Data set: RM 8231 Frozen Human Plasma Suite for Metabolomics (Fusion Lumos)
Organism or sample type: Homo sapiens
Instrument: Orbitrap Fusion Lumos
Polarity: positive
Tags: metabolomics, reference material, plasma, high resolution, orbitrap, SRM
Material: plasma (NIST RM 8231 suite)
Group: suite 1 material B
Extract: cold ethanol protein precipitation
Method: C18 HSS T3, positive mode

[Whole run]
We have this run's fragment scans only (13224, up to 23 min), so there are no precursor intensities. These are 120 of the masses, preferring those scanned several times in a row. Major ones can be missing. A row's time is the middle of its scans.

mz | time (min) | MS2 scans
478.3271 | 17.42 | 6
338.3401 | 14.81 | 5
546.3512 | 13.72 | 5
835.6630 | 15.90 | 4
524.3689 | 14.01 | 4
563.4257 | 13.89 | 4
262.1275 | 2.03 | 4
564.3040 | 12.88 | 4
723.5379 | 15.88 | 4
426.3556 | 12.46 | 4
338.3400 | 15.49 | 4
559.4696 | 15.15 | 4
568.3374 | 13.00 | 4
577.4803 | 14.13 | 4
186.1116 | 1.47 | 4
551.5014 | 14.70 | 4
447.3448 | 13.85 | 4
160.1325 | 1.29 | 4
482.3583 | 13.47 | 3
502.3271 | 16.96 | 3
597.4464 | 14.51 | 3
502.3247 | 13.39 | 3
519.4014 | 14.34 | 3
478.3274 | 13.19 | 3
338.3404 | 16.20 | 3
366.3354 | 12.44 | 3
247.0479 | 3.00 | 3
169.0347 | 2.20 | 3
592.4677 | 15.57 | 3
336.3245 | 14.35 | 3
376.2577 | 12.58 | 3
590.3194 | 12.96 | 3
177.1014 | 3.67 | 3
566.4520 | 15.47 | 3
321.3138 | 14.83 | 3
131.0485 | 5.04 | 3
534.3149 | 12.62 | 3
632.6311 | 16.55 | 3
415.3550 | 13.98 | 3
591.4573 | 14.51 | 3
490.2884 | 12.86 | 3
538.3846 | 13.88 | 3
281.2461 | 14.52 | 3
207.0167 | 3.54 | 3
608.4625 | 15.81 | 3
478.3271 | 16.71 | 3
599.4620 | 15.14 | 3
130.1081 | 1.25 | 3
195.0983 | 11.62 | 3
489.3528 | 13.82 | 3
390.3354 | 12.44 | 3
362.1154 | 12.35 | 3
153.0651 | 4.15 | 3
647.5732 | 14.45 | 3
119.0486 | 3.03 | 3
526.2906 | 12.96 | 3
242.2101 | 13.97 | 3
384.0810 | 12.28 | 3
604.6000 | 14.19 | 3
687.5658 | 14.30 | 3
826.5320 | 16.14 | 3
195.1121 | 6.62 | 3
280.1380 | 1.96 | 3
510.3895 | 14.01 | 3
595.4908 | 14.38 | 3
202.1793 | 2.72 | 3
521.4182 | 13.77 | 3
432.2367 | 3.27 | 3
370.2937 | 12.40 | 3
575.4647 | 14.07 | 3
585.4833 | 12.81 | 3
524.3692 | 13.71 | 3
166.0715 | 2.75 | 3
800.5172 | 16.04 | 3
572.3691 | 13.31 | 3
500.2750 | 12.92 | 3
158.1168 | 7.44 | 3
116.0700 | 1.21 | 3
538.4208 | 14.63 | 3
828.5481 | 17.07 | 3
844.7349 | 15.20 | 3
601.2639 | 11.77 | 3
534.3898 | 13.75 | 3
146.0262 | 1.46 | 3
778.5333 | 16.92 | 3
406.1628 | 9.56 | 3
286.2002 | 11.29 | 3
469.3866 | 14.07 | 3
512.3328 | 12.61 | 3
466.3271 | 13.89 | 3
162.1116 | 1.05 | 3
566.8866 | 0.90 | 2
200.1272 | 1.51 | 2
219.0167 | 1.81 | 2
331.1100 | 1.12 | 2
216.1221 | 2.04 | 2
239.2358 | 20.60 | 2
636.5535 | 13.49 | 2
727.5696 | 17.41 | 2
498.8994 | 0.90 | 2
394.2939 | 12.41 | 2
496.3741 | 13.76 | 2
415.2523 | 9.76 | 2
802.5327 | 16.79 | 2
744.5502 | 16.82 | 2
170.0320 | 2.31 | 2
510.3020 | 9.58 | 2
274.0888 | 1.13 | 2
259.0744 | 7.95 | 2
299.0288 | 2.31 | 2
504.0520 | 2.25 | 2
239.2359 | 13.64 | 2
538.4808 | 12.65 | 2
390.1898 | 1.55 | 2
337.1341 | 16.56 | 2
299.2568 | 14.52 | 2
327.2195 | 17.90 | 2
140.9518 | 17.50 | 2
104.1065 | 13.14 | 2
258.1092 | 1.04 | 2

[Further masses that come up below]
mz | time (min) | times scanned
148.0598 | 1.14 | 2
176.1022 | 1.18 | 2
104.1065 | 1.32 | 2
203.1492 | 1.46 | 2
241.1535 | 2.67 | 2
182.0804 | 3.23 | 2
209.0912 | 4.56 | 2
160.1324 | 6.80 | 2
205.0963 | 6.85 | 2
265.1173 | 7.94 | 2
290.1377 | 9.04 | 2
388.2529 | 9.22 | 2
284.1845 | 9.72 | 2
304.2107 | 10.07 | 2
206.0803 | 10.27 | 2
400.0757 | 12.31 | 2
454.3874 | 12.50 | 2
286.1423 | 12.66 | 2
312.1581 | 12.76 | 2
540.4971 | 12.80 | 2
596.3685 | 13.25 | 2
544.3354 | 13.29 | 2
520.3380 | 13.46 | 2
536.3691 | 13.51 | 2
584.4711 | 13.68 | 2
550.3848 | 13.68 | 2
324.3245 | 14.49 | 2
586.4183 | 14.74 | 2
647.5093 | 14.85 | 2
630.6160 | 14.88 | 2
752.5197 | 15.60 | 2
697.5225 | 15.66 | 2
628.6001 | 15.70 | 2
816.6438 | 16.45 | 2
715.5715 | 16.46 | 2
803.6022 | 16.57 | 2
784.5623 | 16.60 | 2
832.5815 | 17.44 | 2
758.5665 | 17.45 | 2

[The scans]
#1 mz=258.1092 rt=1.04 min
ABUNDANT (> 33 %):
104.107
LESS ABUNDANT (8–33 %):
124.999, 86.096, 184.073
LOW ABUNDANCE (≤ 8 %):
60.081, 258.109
C8H20NO6P, seen as [M+H]+. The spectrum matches Glycero-3-phosphocholine, C[N+](C)(C)CCOP(=O)([O-])OCC(O)CO (MSI level 2).
Annotated peaks:
60.081: C3H10N+
86.096: C5H12N+
104.107: C5H14NO+
124.999: C2H6O4P+
184.073: C5H15NO4P+ (C3H6O2 lost)
258.109: C8H21NO6P+ (precursor)

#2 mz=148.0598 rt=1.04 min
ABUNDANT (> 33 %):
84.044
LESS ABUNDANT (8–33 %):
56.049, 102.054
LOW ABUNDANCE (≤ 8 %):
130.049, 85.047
glutamic acid, C5H9NO4, [M+H]+, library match (level 2). SMILES NC(CCC(=O)O)C(=O)O.
Annotated peaks:
56.049: C3H6N+ (C2H4O4 lost)
84.044: C4H6NO+ (CH2O2 + H2O lost)
102.054: C4H8NO2+ (CH2O2 lost)
130.049: C5H8NO3+ (H2O lost)

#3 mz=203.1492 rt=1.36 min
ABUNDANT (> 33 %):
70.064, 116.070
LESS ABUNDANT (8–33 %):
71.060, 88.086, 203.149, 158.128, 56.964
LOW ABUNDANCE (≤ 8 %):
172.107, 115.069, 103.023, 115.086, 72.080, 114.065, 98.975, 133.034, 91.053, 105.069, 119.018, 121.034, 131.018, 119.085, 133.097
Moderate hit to Symmetric dimethylarginine, CN=C(NC)NCCCC(N)C(=O)O; C8H18N4O2 as [M+H]+. The formula is firmer than the structure. Could also be N,N-dimethylarginine (CN(C)C(=N)NCCCC(N)C(=O)O).
Annotated peaks:
70.064: C4H8N+
71.060: C3H7N2+
72.080: C4H10N+
88.086: C3H10N3+
115.086: C5H11N2O+ (C3H8N2O lost)
116.070: C5H10NO2+ (C3H9N3 lost)
133.097: C5H13N2O2+ (C3H6N2 lost)
158.128: C7H16N3O+ (CH3NO lost)
172.107: C7H14N3O2+ (CH5N lost)
203.149: C8H19N4O2+ (precursor)

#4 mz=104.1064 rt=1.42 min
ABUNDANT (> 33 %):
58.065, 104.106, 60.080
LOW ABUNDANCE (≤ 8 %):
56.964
[M]+ of C5H14NO; a weak lead is Choline, C[N+](C)(C)CCO or something close to it.
Annotated peaks:
58.065: C3H8N+ (C2H6O lost)
60.080: C3H10N+ (C2H4O lost)
104.106: C5H14NO+ (precursor)
Possible structures for C5H14NO [M]+ (probability):
Choline, C[N+](C)(C)CCO, p=0.46
not listed, p=0.54

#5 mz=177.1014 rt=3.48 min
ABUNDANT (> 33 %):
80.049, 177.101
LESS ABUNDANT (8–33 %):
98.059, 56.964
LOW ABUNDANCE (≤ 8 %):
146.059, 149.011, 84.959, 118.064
[M+H]+, C10H12N2O, CN1C(=O)CCC1c1cccnc1, cotinine [level 2].
Annotated peaks:
80.049: C5H6N+ (*c1cccnc1)
98.059: C5H8NO+ (*C1CCC(=O)N1C)
118.064: C8H8N+ (C2H5NO lost)
146.059: C9H8NO+ (CH5N lost)
177.101: C10H13N2O+ (precursor)

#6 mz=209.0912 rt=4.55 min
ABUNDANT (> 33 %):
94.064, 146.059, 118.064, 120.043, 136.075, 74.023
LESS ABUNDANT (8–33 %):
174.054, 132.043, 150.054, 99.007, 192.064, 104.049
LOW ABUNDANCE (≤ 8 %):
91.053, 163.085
[M+H]+, C10H12N2O3, Nc1ccccc1C(=O)CC(N)C(=O)O, Kynurenine [level 2].
Annotated peaks:
74.023: C2H4NO2+
94.064: C6H8N+ (*c1ccccc1N)
99.007: C4H3O3+
104.049: C7H6N+
118.064: C8H8N+ (C2H5NO3 lost)
120.043: C7H6NO+ (*C(=O)c1ccccc1N)
132.043: C8H6NO+ (C2H7NO2 lost)
136.075: C8H10NO+ (*CC(=O)c1ccccc1N)
146.059: C9H8NO+ (CH5NO2 lost)
150.054: C8H8NO2+ (C2H5NO lost)
174.054: C10H8NO2+ (H2O + NH3 lost)
192.064: C10H10NO3+ (NH3 lost)

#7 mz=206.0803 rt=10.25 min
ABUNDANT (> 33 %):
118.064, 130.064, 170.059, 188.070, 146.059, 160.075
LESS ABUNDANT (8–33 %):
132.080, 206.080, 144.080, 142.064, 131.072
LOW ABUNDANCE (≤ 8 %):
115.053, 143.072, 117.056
Neutral formula C11H11NO3 ([M+H]+); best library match Indolelactic acid, SMILES O=C(O)C(O)Cc1c[nH]c2ccccc12.
Annotated peaks:
115.053: C9H7+ (C2H5NO3 lost)
118.064: C8H8N+ (*c1c[nH]c2ccccc12)
130.064: C9H8N+ indolylmethyl (quinolinium)
131.072: C9H9N+•
132.080: C9H10N+ (*Cc1c[nH]c2ccccc12)
142.064: C10H8N+ (CH2O2 + H2O lost)
144.080: C10H10N+ (CH2O3 lost)
146.059: C9H8NO+ (C2H4O2 lost)
160.075: C10H10NO+ (CH2O2 lost)
170.059: C11H8NO+ (2 H2O lost)
188.070: C11H10NO2+ (H2O lost)
206.080: C11H12NO3+ (precursor)

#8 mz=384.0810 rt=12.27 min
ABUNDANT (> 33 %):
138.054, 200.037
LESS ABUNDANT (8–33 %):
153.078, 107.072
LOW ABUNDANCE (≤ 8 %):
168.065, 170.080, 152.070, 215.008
Neutral formula C16H15F2N3O4S ([M+H]+); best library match Pantoprazole, SMILES n1c(S(=O)Cc2nccc(OC)c2OC)[nH]c2cc(OC(F)F)ccc12.

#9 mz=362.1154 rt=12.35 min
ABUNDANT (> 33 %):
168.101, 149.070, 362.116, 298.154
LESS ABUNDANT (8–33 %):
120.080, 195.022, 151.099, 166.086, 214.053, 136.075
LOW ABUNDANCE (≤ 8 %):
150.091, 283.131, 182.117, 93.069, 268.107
Omeprazole sulfone, COc1ccc2nc(S(=O)(=O)Cc3ncc(C)c(OC)c3C)[nH]c2c1; C17H19N3O4S, [M+H]+. No standard was run. Likely class: Benzimidazoles.
Annotated peaks:
93.069: C7H9+
120.080: C8H10N+
136.075: C8H10NO+ (*c1ncc(C)c(OC)c1C)
149.070: C8H9N2O+ (*c1nc2ccc(OC)cc2[nH]1)
150.091: C9H12NO+ (*Cc1ncc(C)c(OC)c1C)
151.099: C9H13NO+•
166.086: C9H12NO2+
168.101: C9H14NO2+
182.117: C10H16NO2+
214.053: C9H12NO3S+ (*S(=O)(=O)Cc1ncc(C)c(OC)c1C)
362.116: C17H20N3O4S+ (precursor)
Possible structures for C17H19N3O4S [M+H]+ (probability):
Omeprazole sulfone, COc1ccc2nc(S(=O)(=O)Cc3ncc(C)c(OC)c3C)[nH]c2c1, p=0.93
not listed, p=0.07

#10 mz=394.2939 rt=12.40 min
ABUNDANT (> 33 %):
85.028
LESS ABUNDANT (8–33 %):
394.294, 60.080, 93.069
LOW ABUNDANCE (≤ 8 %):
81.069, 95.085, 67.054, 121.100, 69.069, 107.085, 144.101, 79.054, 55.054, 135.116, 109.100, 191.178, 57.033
CAR 16:3, C23H39NO4, [M+H]+; acylcarnitine by its class-specific fragments. Double-bond position and branching are not determined.
Annotated peaks:
60.080: C3H10N+
67.054: C5H7+
69.069: C5H9+
79.054: C6H7+
81.069: C6H9+
85.028: C4H5O2+
93.069: C7H9+
95.085: C7H11+
107.085: C8H11+
121.100: C9H13+
144.101: C7H14NO2+
394.294: C23H40NO4+ (precursor)

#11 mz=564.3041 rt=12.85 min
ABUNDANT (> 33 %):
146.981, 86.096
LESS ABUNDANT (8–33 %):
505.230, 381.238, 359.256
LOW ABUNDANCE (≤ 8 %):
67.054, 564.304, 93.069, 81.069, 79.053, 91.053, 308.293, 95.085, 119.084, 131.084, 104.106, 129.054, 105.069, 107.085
Likely the lipid LPC 20:5 (C28H48NO7P, [M+Na]+).
Annotated peaks:
67.054: C5H7+
79.053: C6H7+
81.069: C6H9+
86.096: C5H12N+
91.053: C7H7+
93.069: C7H9+
95.085: C7H11+
119.084: C9H11+
131.084: C10H11+
146.981: C2H5NaO4P+
308.293: C20H38NO+
359.256: C23H35O3+
505.230: C25H39NaO7P+ (C3H9N lost)
564.304: C28H48NNaO7P+ (precursor)

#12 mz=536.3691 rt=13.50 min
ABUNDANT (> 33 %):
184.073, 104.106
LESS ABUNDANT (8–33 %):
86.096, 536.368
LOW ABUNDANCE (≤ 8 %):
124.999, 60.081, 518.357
LPC 19:1, C27H54NO7P, [M+H]+; lysophosphatidylcholine by its class-specific fragments.
Annotated peaks:
60.081: C3H10N+
86.096: C5H12N+
104.106: C5H14NO+
124.999: C2H6O4P+
184.073: C5H15NO4P+
536.368: C27H55NO7P+ (precursor)

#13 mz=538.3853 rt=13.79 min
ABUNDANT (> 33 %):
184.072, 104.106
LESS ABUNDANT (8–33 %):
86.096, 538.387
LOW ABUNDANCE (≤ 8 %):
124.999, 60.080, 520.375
Fragments are those of a lysophosphatidylcholine. Mass fits LPC 19:0, C27H56NO7P, as [M+H]+.
Annotated peaks:
60.080: C3H10N+
86.096: C5H12N+
104.106: C5H14NO+
124.999: C2H6O4P+
184.072: C5H15NO4P+
538.387: C27H57NO7P+ (precursor)

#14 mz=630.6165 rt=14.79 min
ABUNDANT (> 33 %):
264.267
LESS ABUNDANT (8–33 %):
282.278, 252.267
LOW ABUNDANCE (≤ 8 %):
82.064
[M+H-H2O]+ of Cer 18:1;O2/24:1, C42H81NO3 (rule-based lipid annotation). Double-bond positions are not determined.
Annotated peaks:
252.267: C17H34N+
264.267: C18H34N+
282.278: C18H36NO+

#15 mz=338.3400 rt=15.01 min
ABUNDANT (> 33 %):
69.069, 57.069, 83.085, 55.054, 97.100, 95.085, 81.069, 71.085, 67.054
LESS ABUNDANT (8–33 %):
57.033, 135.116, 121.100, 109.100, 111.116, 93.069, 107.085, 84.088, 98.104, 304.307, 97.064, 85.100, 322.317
[M+H]+ of FA 22:1 amide, C22H43NO; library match, given at the level the spectrum supports. Double-bond position and branching are not determined.
Annotated peaks:
55.054: C4H7+
57.033: C3H5O+
57.069: C4H9+
67.054: C5H7+
69.069: C5H9+
71.085: C5H11+
81.069: C6H9+
83.085: C6H11+
85.100: C6H13+
93.069: C7H9+
95.085: C7H11+
97.064: C6H9O+
97.100: C7H13+
107.085: C8H11+
109.100: C8H13+
111.116: C8H15+
121.100: C9H13+
135.116: C10H15+

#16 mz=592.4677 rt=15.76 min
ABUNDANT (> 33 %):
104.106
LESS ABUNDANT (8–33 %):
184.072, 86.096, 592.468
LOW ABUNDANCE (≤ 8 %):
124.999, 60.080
LPC O-24:1, C32H66NO6P, [M+H]+ (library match).
Annotated peaks:
86.096: C5H12N+
104.106: C5H14NO+
124.999: C2H6O4P+
184.072: C5H15NO4P+
592.468: C32H67NO6P+ (precursor)

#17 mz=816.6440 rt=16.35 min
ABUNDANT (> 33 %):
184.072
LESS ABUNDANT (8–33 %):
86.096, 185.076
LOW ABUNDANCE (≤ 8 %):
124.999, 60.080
PC 38:1, C46H90NO8P, [M+H]+; phosphatidylcholine by its class-specific fragments.
Annotated peaks:
86.096: C5H12N+
124.999: C2H6O4P+
184.072: C5H15NO4P+

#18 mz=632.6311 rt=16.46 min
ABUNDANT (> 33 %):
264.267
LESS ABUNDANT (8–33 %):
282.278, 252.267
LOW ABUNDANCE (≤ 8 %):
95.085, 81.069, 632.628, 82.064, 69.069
Fragments are those of a ceramide. Mass fits Cer 18:1;O2/24:0, C42H83NO3, as [M+H-H2O]+.
Annotated peaks:
95.085: C7H11+
252.267: C17H34N+
264.267: C18H34N+
282.278: C18H36NO+
632.628: C42H82NO2+ (precursor)

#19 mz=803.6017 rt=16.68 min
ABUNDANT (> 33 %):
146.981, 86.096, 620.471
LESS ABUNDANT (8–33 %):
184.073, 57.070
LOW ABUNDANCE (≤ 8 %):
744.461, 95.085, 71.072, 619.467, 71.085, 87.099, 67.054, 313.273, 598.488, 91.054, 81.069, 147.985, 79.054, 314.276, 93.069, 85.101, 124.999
Tentatively the lipid SM 40:4;O2 (C45H85N2O6P, [M+Na]+).
Annotated peaks:
57.070: C4H9+
67.054: C5H7+
71.085: C5H11+
79.054: C6H7+
81.069: C6H9+
86.096: C5H12N+
91.054: C7H7+
93.069: C7H9+
95.085: C7H11+
146.981: C2H5NaO4P+
598.488: C33H70NNaO4P+

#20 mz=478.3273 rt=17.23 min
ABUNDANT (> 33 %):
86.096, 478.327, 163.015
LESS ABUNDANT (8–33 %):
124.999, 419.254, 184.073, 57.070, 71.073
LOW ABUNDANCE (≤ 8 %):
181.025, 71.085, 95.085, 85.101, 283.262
[M+H-H2O]+ of LPC 16:0, C24H50NO7P.
Annotated peaks:
57.070: C4H9+
71.085: C5H11+
85.101: C6H13+
86.096: C5H12N+
95.085: C7H11+
124.999: C2H6O4P+
163.015: C5H8O4P+
181.025: C5H10O5P+
184.073: C5H15NO4P+
419.254: C21H40O6P+ (C3H9N lost)
478.327: C24H49NO6P+ (precursor)

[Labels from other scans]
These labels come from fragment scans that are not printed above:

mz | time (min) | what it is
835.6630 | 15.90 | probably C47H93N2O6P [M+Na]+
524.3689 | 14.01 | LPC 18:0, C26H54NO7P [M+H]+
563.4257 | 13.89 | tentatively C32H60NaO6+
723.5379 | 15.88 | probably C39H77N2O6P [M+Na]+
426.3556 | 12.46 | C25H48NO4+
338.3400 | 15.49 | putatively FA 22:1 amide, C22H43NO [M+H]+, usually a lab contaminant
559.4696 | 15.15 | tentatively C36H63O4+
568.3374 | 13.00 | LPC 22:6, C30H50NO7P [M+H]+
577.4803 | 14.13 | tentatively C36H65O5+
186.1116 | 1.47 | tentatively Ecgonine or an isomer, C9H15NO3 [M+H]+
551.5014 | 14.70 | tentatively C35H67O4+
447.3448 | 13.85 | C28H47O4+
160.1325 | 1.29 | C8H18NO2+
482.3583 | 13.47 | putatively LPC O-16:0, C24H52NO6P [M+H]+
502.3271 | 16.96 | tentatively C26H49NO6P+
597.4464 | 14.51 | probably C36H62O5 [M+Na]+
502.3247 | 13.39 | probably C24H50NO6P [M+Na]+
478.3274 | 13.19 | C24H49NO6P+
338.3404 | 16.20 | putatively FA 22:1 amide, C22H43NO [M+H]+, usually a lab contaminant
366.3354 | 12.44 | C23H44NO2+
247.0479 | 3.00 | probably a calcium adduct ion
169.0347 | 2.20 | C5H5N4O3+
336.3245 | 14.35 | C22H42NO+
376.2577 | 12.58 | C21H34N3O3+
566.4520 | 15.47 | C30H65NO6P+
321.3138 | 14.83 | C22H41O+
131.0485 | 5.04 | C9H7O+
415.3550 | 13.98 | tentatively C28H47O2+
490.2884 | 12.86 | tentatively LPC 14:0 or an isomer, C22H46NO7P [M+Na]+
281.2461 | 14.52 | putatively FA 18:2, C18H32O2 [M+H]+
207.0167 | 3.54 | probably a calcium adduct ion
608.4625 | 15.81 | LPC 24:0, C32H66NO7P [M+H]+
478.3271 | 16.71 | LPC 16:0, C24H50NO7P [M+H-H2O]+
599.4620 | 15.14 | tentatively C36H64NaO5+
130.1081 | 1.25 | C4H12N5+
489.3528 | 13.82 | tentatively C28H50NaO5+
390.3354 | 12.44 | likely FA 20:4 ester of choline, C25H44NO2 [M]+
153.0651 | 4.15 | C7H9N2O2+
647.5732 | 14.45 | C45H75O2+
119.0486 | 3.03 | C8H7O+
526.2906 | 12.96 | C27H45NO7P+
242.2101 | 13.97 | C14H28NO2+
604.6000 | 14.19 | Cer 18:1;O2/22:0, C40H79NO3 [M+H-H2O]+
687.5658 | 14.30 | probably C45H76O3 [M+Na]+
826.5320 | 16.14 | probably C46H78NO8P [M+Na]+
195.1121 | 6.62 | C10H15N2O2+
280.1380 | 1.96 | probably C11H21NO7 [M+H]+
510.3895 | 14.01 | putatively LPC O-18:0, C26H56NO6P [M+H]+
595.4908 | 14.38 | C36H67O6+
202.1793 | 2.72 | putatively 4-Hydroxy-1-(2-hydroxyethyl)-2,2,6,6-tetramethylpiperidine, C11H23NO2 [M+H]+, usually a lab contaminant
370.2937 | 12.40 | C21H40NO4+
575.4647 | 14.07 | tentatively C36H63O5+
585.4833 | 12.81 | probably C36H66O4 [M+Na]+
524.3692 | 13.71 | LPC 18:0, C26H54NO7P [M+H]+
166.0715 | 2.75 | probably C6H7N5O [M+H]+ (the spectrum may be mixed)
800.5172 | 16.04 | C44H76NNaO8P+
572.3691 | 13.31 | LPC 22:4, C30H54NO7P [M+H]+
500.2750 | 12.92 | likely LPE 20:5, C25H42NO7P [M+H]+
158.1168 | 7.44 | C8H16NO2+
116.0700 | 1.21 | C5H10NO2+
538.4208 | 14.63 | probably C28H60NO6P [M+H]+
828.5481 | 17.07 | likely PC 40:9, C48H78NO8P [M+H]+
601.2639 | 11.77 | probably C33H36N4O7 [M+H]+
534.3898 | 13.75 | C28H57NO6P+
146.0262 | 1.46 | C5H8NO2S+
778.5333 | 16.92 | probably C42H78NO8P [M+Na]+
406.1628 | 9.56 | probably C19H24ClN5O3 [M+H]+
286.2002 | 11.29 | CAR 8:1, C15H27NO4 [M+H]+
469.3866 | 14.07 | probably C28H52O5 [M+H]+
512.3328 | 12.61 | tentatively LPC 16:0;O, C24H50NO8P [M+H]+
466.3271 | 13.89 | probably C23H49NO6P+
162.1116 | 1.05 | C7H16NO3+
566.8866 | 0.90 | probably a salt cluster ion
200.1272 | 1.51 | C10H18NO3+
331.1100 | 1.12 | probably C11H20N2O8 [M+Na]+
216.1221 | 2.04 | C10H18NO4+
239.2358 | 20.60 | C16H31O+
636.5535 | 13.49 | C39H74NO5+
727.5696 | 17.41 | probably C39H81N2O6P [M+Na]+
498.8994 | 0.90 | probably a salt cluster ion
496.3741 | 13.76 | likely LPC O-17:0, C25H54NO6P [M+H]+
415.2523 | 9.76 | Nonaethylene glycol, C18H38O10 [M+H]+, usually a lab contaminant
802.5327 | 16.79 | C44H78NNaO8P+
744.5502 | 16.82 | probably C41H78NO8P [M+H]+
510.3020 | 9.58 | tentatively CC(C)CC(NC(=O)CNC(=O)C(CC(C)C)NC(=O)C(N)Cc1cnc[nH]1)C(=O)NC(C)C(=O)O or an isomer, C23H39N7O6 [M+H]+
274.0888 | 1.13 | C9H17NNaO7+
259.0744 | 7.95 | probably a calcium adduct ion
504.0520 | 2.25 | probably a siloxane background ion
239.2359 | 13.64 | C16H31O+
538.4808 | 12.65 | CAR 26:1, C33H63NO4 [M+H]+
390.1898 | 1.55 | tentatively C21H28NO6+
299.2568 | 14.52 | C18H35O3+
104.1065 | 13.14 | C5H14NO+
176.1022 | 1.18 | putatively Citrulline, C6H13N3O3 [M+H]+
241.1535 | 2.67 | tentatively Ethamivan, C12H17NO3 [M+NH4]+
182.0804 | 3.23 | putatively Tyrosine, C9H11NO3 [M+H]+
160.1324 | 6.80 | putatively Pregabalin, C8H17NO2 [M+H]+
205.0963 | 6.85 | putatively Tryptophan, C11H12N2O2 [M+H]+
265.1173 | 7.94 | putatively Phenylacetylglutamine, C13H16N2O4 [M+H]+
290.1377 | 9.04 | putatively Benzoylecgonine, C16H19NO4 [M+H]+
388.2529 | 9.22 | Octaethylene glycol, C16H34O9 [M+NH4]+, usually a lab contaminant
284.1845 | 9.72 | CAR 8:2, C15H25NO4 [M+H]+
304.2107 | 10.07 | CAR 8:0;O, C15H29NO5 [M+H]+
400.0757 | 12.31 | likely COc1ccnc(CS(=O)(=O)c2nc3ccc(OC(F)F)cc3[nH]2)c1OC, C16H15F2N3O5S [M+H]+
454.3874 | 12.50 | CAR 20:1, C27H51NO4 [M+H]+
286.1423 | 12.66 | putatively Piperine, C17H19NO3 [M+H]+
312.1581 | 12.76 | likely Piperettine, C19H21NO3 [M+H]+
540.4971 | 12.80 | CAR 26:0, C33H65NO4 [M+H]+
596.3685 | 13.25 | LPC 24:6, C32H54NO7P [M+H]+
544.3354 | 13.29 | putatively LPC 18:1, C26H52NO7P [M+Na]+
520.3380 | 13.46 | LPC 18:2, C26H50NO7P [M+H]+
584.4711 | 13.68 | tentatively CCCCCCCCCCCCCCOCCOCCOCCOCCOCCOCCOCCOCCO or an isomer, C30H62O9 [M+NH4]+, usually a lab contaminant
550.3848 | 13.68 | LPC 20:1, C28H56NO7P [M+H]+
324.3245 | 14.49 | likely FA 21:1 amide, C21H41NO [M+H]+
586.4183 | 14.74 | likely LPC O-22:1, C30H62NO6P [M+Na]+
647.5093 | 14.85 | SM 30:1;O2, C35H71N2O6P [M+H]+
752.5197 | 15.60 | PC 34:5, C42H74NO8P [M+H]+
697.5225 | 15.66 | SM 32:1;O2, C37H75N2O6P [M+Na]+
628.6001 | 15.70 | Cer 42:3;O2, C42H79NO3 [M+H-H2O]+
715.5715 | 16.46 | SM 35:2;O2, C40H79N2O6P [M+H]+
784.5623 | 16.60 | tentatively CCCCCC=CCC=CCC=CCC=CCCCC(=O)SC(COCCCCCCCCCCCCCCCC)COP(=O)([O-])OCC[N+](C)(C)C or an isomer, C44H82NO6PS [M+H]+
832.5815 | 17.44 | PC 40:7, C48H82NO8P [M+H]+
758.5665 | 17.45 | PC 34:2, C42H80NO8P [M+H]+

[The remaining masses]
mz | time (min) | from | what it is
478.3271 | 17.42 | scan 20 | LPC 16:0, C24H50NO7P [M+H-H2O]+
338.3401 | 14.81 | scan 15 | putatively FA 22:1 amide, C22H43NO [M+H]+, usually a lab contaminant
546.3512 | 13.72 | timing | probably [M+Na]+ of the molecule that gives 524.3692 (LPC 18:0)
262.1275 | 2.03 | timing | probably [M+H-H2O]+ of the molecule that gives 280.1380 (C11H21NO7)
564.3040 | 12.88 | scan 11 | likely LPC 20:5, C28H48NO7P [M+Na]+
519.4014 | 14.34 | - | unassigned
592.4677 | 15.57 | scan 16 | putatively LPC O-24:1, C32H66NO6P [M+H]+
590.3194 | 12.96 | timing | probably [M+Na]+ of the molecule that gives 568.3374 (LPC 22:6)
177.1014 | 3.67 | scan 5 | putatively cotinine, C10H12N2O [M+H]+
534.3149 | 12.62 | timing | probably [M+Na]+ of the molecule that gives 512.3328 (tentatively LPC 16:0;O)
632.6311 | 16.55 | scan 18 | Cer 18:1;O2/24:0, C42H83NO3 [M+H-H2O]+
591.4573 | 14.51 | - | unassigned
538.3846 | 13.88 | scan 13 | LPC 19:0, C27H56NO7P [M+H]+
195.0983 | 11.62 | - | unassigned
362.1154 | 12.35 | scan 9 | Omeprazole sulfone, C17H19N3O4S [M+H]+
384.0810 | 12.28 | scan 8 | putatively Pantoprazole, C16H15F2N3O4S [M+H]+
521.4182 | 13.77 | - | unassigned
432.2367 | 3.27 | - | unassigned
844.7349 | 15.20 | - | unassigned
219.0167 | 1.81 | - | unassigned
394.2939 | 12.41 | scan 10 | CAR 16:3, C23H39NO4 [M+H]+
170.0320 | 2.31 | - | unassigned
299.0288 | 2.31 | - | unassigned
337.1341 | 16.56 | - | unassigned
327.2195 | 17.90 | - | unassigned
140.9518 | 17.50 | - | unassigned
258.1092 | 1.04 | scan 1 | putatively Glycero-3-phosphocholine, C8H20NO6P [M+H]+
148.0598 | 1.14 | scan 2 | putatively glutamic acid, C5H9NO4 [M+H]+
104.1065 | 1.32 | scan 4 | tentatively Choline or an isomer, C5H14NO [M]+
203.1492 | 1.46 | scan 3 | tentatively Symmetric dimethylarginine or an isomer, C8H18N4O2 [M+H]+
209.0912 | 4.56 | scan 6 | putatively Kynurenine, C10H12N2O3 [M+H]+
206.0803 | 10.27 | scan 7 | putatively Indolelactic acid, C11H11NO3 [M+H]+
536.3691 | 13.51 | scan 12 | LPC 19:1, C27H54NO7P [M+H]+
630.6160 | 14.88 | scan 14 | Cer 18:1;O2/24:1, C42H81NO3 [M+H-H2O]+
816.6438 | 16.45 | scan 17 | PC 38:1, C46H90NO8P [M+H]+
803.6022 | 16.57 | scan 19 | tentatively SM 40:4;O2, C45H85N2O6P [M+Na]+

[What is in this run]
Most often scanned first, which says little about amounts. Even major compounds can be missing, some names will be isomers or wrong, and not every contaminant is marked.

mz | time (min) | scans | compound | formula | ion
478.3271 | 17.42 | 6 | LPC 16:0 | C24H50NO7P | [M+H-H2O]+
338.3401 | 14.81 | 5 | putatively FA 22:1 amide, usually a lab contaminant | C22H43NO | [M+H]+
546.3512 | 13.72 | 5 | LPC 18:0 | C26H54NO7P | probably [M+Na]+
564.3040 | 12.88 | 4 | likely LPC 20:5 | C28H48NO7P | [M+Na]+
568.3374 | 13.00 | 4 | LPC 22:6 | C30H50NO7P | [M+H]+
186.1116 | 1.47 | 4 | tentatively Ecgonine or an isomer | C9H15NO3 | [M+H]+
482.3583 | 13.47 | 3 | putatively LPC O-16:0 | C24H52NO6P | [M+H]+
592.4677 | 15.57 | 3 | putatively LPC O-24:1 | C32H66NO6P | [M+H]+
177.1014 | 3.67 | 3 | putatively cotinine | C10H12N2O | [M+H]+
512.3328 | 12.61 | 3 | tentatively LPC 16:0;O | C24H50NO8P | [M+H]+
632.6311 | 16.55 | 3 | Cer 18:1;O2/24:0 | C42H83NO3 | [M+H-H2O]+
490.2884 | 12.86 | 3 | tentatively LPC 14:0 or an isomer | C22H46NO7P | [M+Na]+
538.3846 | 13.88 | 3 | LPC 19:0 | C27H56NO7P | [M+H]+
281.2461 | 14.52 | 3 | putatively FA 18:2 | C18H32O2 | [M+H]+
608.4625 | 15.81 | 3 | LPC 24:0 | C32H66NO7P | [M+H]+
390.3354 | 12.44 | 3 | likely FA 20:4 ester of choline | C25H44NO2 | [M]+
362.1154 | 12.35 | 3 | Omeprazole sulfone | C17H19N3O4S | [M+H]+
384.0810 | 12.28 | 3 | putatively Pantoprazole | C16H15F2N3O4S | [M+H]+
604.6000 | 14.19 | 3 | Cer 18:1;O2/22:0 | C40H79NO3 | [M+H-H2O]+
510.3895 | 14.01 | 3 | putatively LPC O-18:0 | C26H56NO6P | [M+H]+
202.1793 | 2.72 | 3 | putatively 4-Hydroxy-1-(2-hydroxyethyl)-2,2,6,6-tetramethylpiperidine, usually a lab contaminant | C11H23NO2 | [M+H]+
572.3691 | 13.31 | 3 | LPC 22:4 | C30H54NO7P | [M+H]+
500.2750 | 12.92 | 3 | likely LPE 20:5 | C25H42NO7P | [M+H]+
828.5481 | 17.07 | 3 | likely PC 40:9 | C48H78NO8P | [M+H]+
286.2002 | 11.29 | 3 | CAR 8:1 | C15H27NO4 | [M+H]+
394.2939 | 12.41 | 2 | CAR 16:3 | C23H39NO4 | [M+H]+
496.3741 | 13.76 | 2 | likely LPC O-17:0 | C25H54NO6P | [M+H]+
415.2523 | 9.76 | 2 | Nonaethylene glycol, usually a lab contaminant | C18H38O10 | [M+H]+
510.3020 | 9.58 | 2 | tentatively CC(C)CC(NC(=O)CNC(=O)C(CC(C)C)NC(=O)C(N)Cc1cnc[nH]1)C(=O)NC(C)C(=O)O or an isomer | C23H39N7O6 | [M+H]+
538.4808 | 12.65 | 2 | CAR 26:1 | C33H63NO4 | [M+H]+
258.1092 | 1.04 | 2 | putatively Glycero-3-phosphocholine | C8H20NO6P | [M+H]+
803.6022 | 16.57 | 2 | tentatively SM 40:4;O2 | C45H85N2O6P | [M+Na]+
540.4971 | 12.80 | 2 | CAR 26:0 | C33H65NO4 | [M+H]+
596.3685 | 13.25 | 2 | LPC 24:6 | C32H54NO7P | [M+H]+
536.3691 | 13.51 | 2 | LPC 19:1 | C27H54NO7P | [M+H]+
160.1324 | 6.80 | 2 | putatively Pregabalin | C8H17NO2 | [M+H]+
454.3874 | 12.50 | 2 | CAR 20:1 | C27H51NO4 | [M+H]+
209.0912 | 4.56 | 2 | putatively Kynurenine | C10H12N2O3 | [M+H]+
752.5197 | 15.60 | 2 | PC 34:5 | C42H74NO8P | [M+H]+
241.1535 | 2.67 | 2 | tentatively Ethamivan | C12H17NO3 | [M+NH4]+
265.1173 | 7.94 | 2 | putatively Phenylacetylglutamine | C13H16N2O4 | [M+H]+
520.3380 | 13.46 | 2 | LPC 18:2 | C26H50NO7P | [M+H]+
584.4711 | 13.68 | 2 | tentatively CCCCCCCCCCCCCCOCCOCCOCCOCCOCCOCCOCCOCCO or an isomer, usually a lab contaminant | C30H62O9 | [M+NH4]+
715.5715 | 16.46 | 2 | SM 35:2;O2 | C40H79N2O6P | [M+H]+
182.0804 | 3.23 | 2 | putatively Tyrosine | C9H11NO3 | [M+H]+
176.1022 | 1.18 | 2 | putatively Citrulline | C6H13N3O3 | [M+H]+
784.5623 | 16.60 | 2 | tentatively CCCCCC=CCC=CCC=CCC=CCCCC(=O)SC(COCCCCCCCCCCCCCCCC)COP(=O)([O-])OCC[N+](C)(C)C or an isomer | C44H82NO6PS | [M+H]+
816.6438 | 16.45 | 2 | PC 38:1 | C46H90NO8P | [M+H]+
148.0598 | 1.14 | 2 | putatively glutamic acid | C5H9NO4 | [M+H]+
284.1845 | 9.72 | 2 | CAR 8:2 | C15H25NO4 | [M+H]+
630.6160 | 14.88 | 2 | Cer 18:1;O2/24:1 | C42H81NO3 | [M+H-H2O]+
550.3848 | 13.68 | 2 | LPC 20:1 | C28H56NO7P | [M+H]+
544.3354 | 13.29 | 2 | putatively LPC 18:1 | C26H52NO7P | [M+Na]+
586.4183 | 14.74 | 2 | likely LPC O-22:1 | C30H62NO6P | [M+Na]+
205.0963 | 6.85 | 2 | putatively Tryptophan | C11H12N2O2 | [M+H]+
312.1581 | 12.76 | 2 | likely Piperettine | C19H21NO3 | [M+H]+
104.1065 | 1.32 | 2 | tentatively Choline or an isomer | C5H14NO | [M]+
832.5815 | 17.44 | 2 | PC 40:7 | C48H82NO8P | [M+H]+
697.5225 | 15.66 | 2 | SM 32:1;O2 | C37H75N2O6P | [M+Na]+
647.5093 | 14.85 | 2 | SM 30:1;O2 | C35H71N2O6P | [M+H]+
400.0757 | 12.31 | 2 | likely COc1ccnc(CS(=O)(=O)c2nc3ccc(OC(F)F)cc3[nH]2)c1OC | C16H15F2N3O5S | [M+H]+
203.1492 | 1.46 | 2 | tentatively Symmetric dimethylarginine or an isomer | C8H18N4O2 | [M+H]+
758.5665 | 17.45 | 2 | PC 34:2 | C42H80NO8P | [M+H]+
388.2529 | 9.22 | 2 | Octaethylene glycol, usually a lab contaminant | C16H34O9 | [M+NH4]+
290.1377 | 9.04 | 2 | putatively Benzoylecgonine | C16H19NO4 | [M+H]+
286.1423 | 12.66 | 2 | putatively Piperine | C17H19NO3 | [M+H]+
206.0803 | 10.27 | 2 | putatively Indolelactic acid | C11H11NO3 | [M+H]+
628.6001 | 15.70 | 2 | Cer 42:3;O2 | C42H79NO3 | [M+H-H2O]+
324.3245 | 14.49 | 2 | likely FA 21:1 amide | C21H41NO | [M+H]+
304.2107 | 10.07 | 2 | CAR 8:0;O | C15H29NO5 | [M+H]+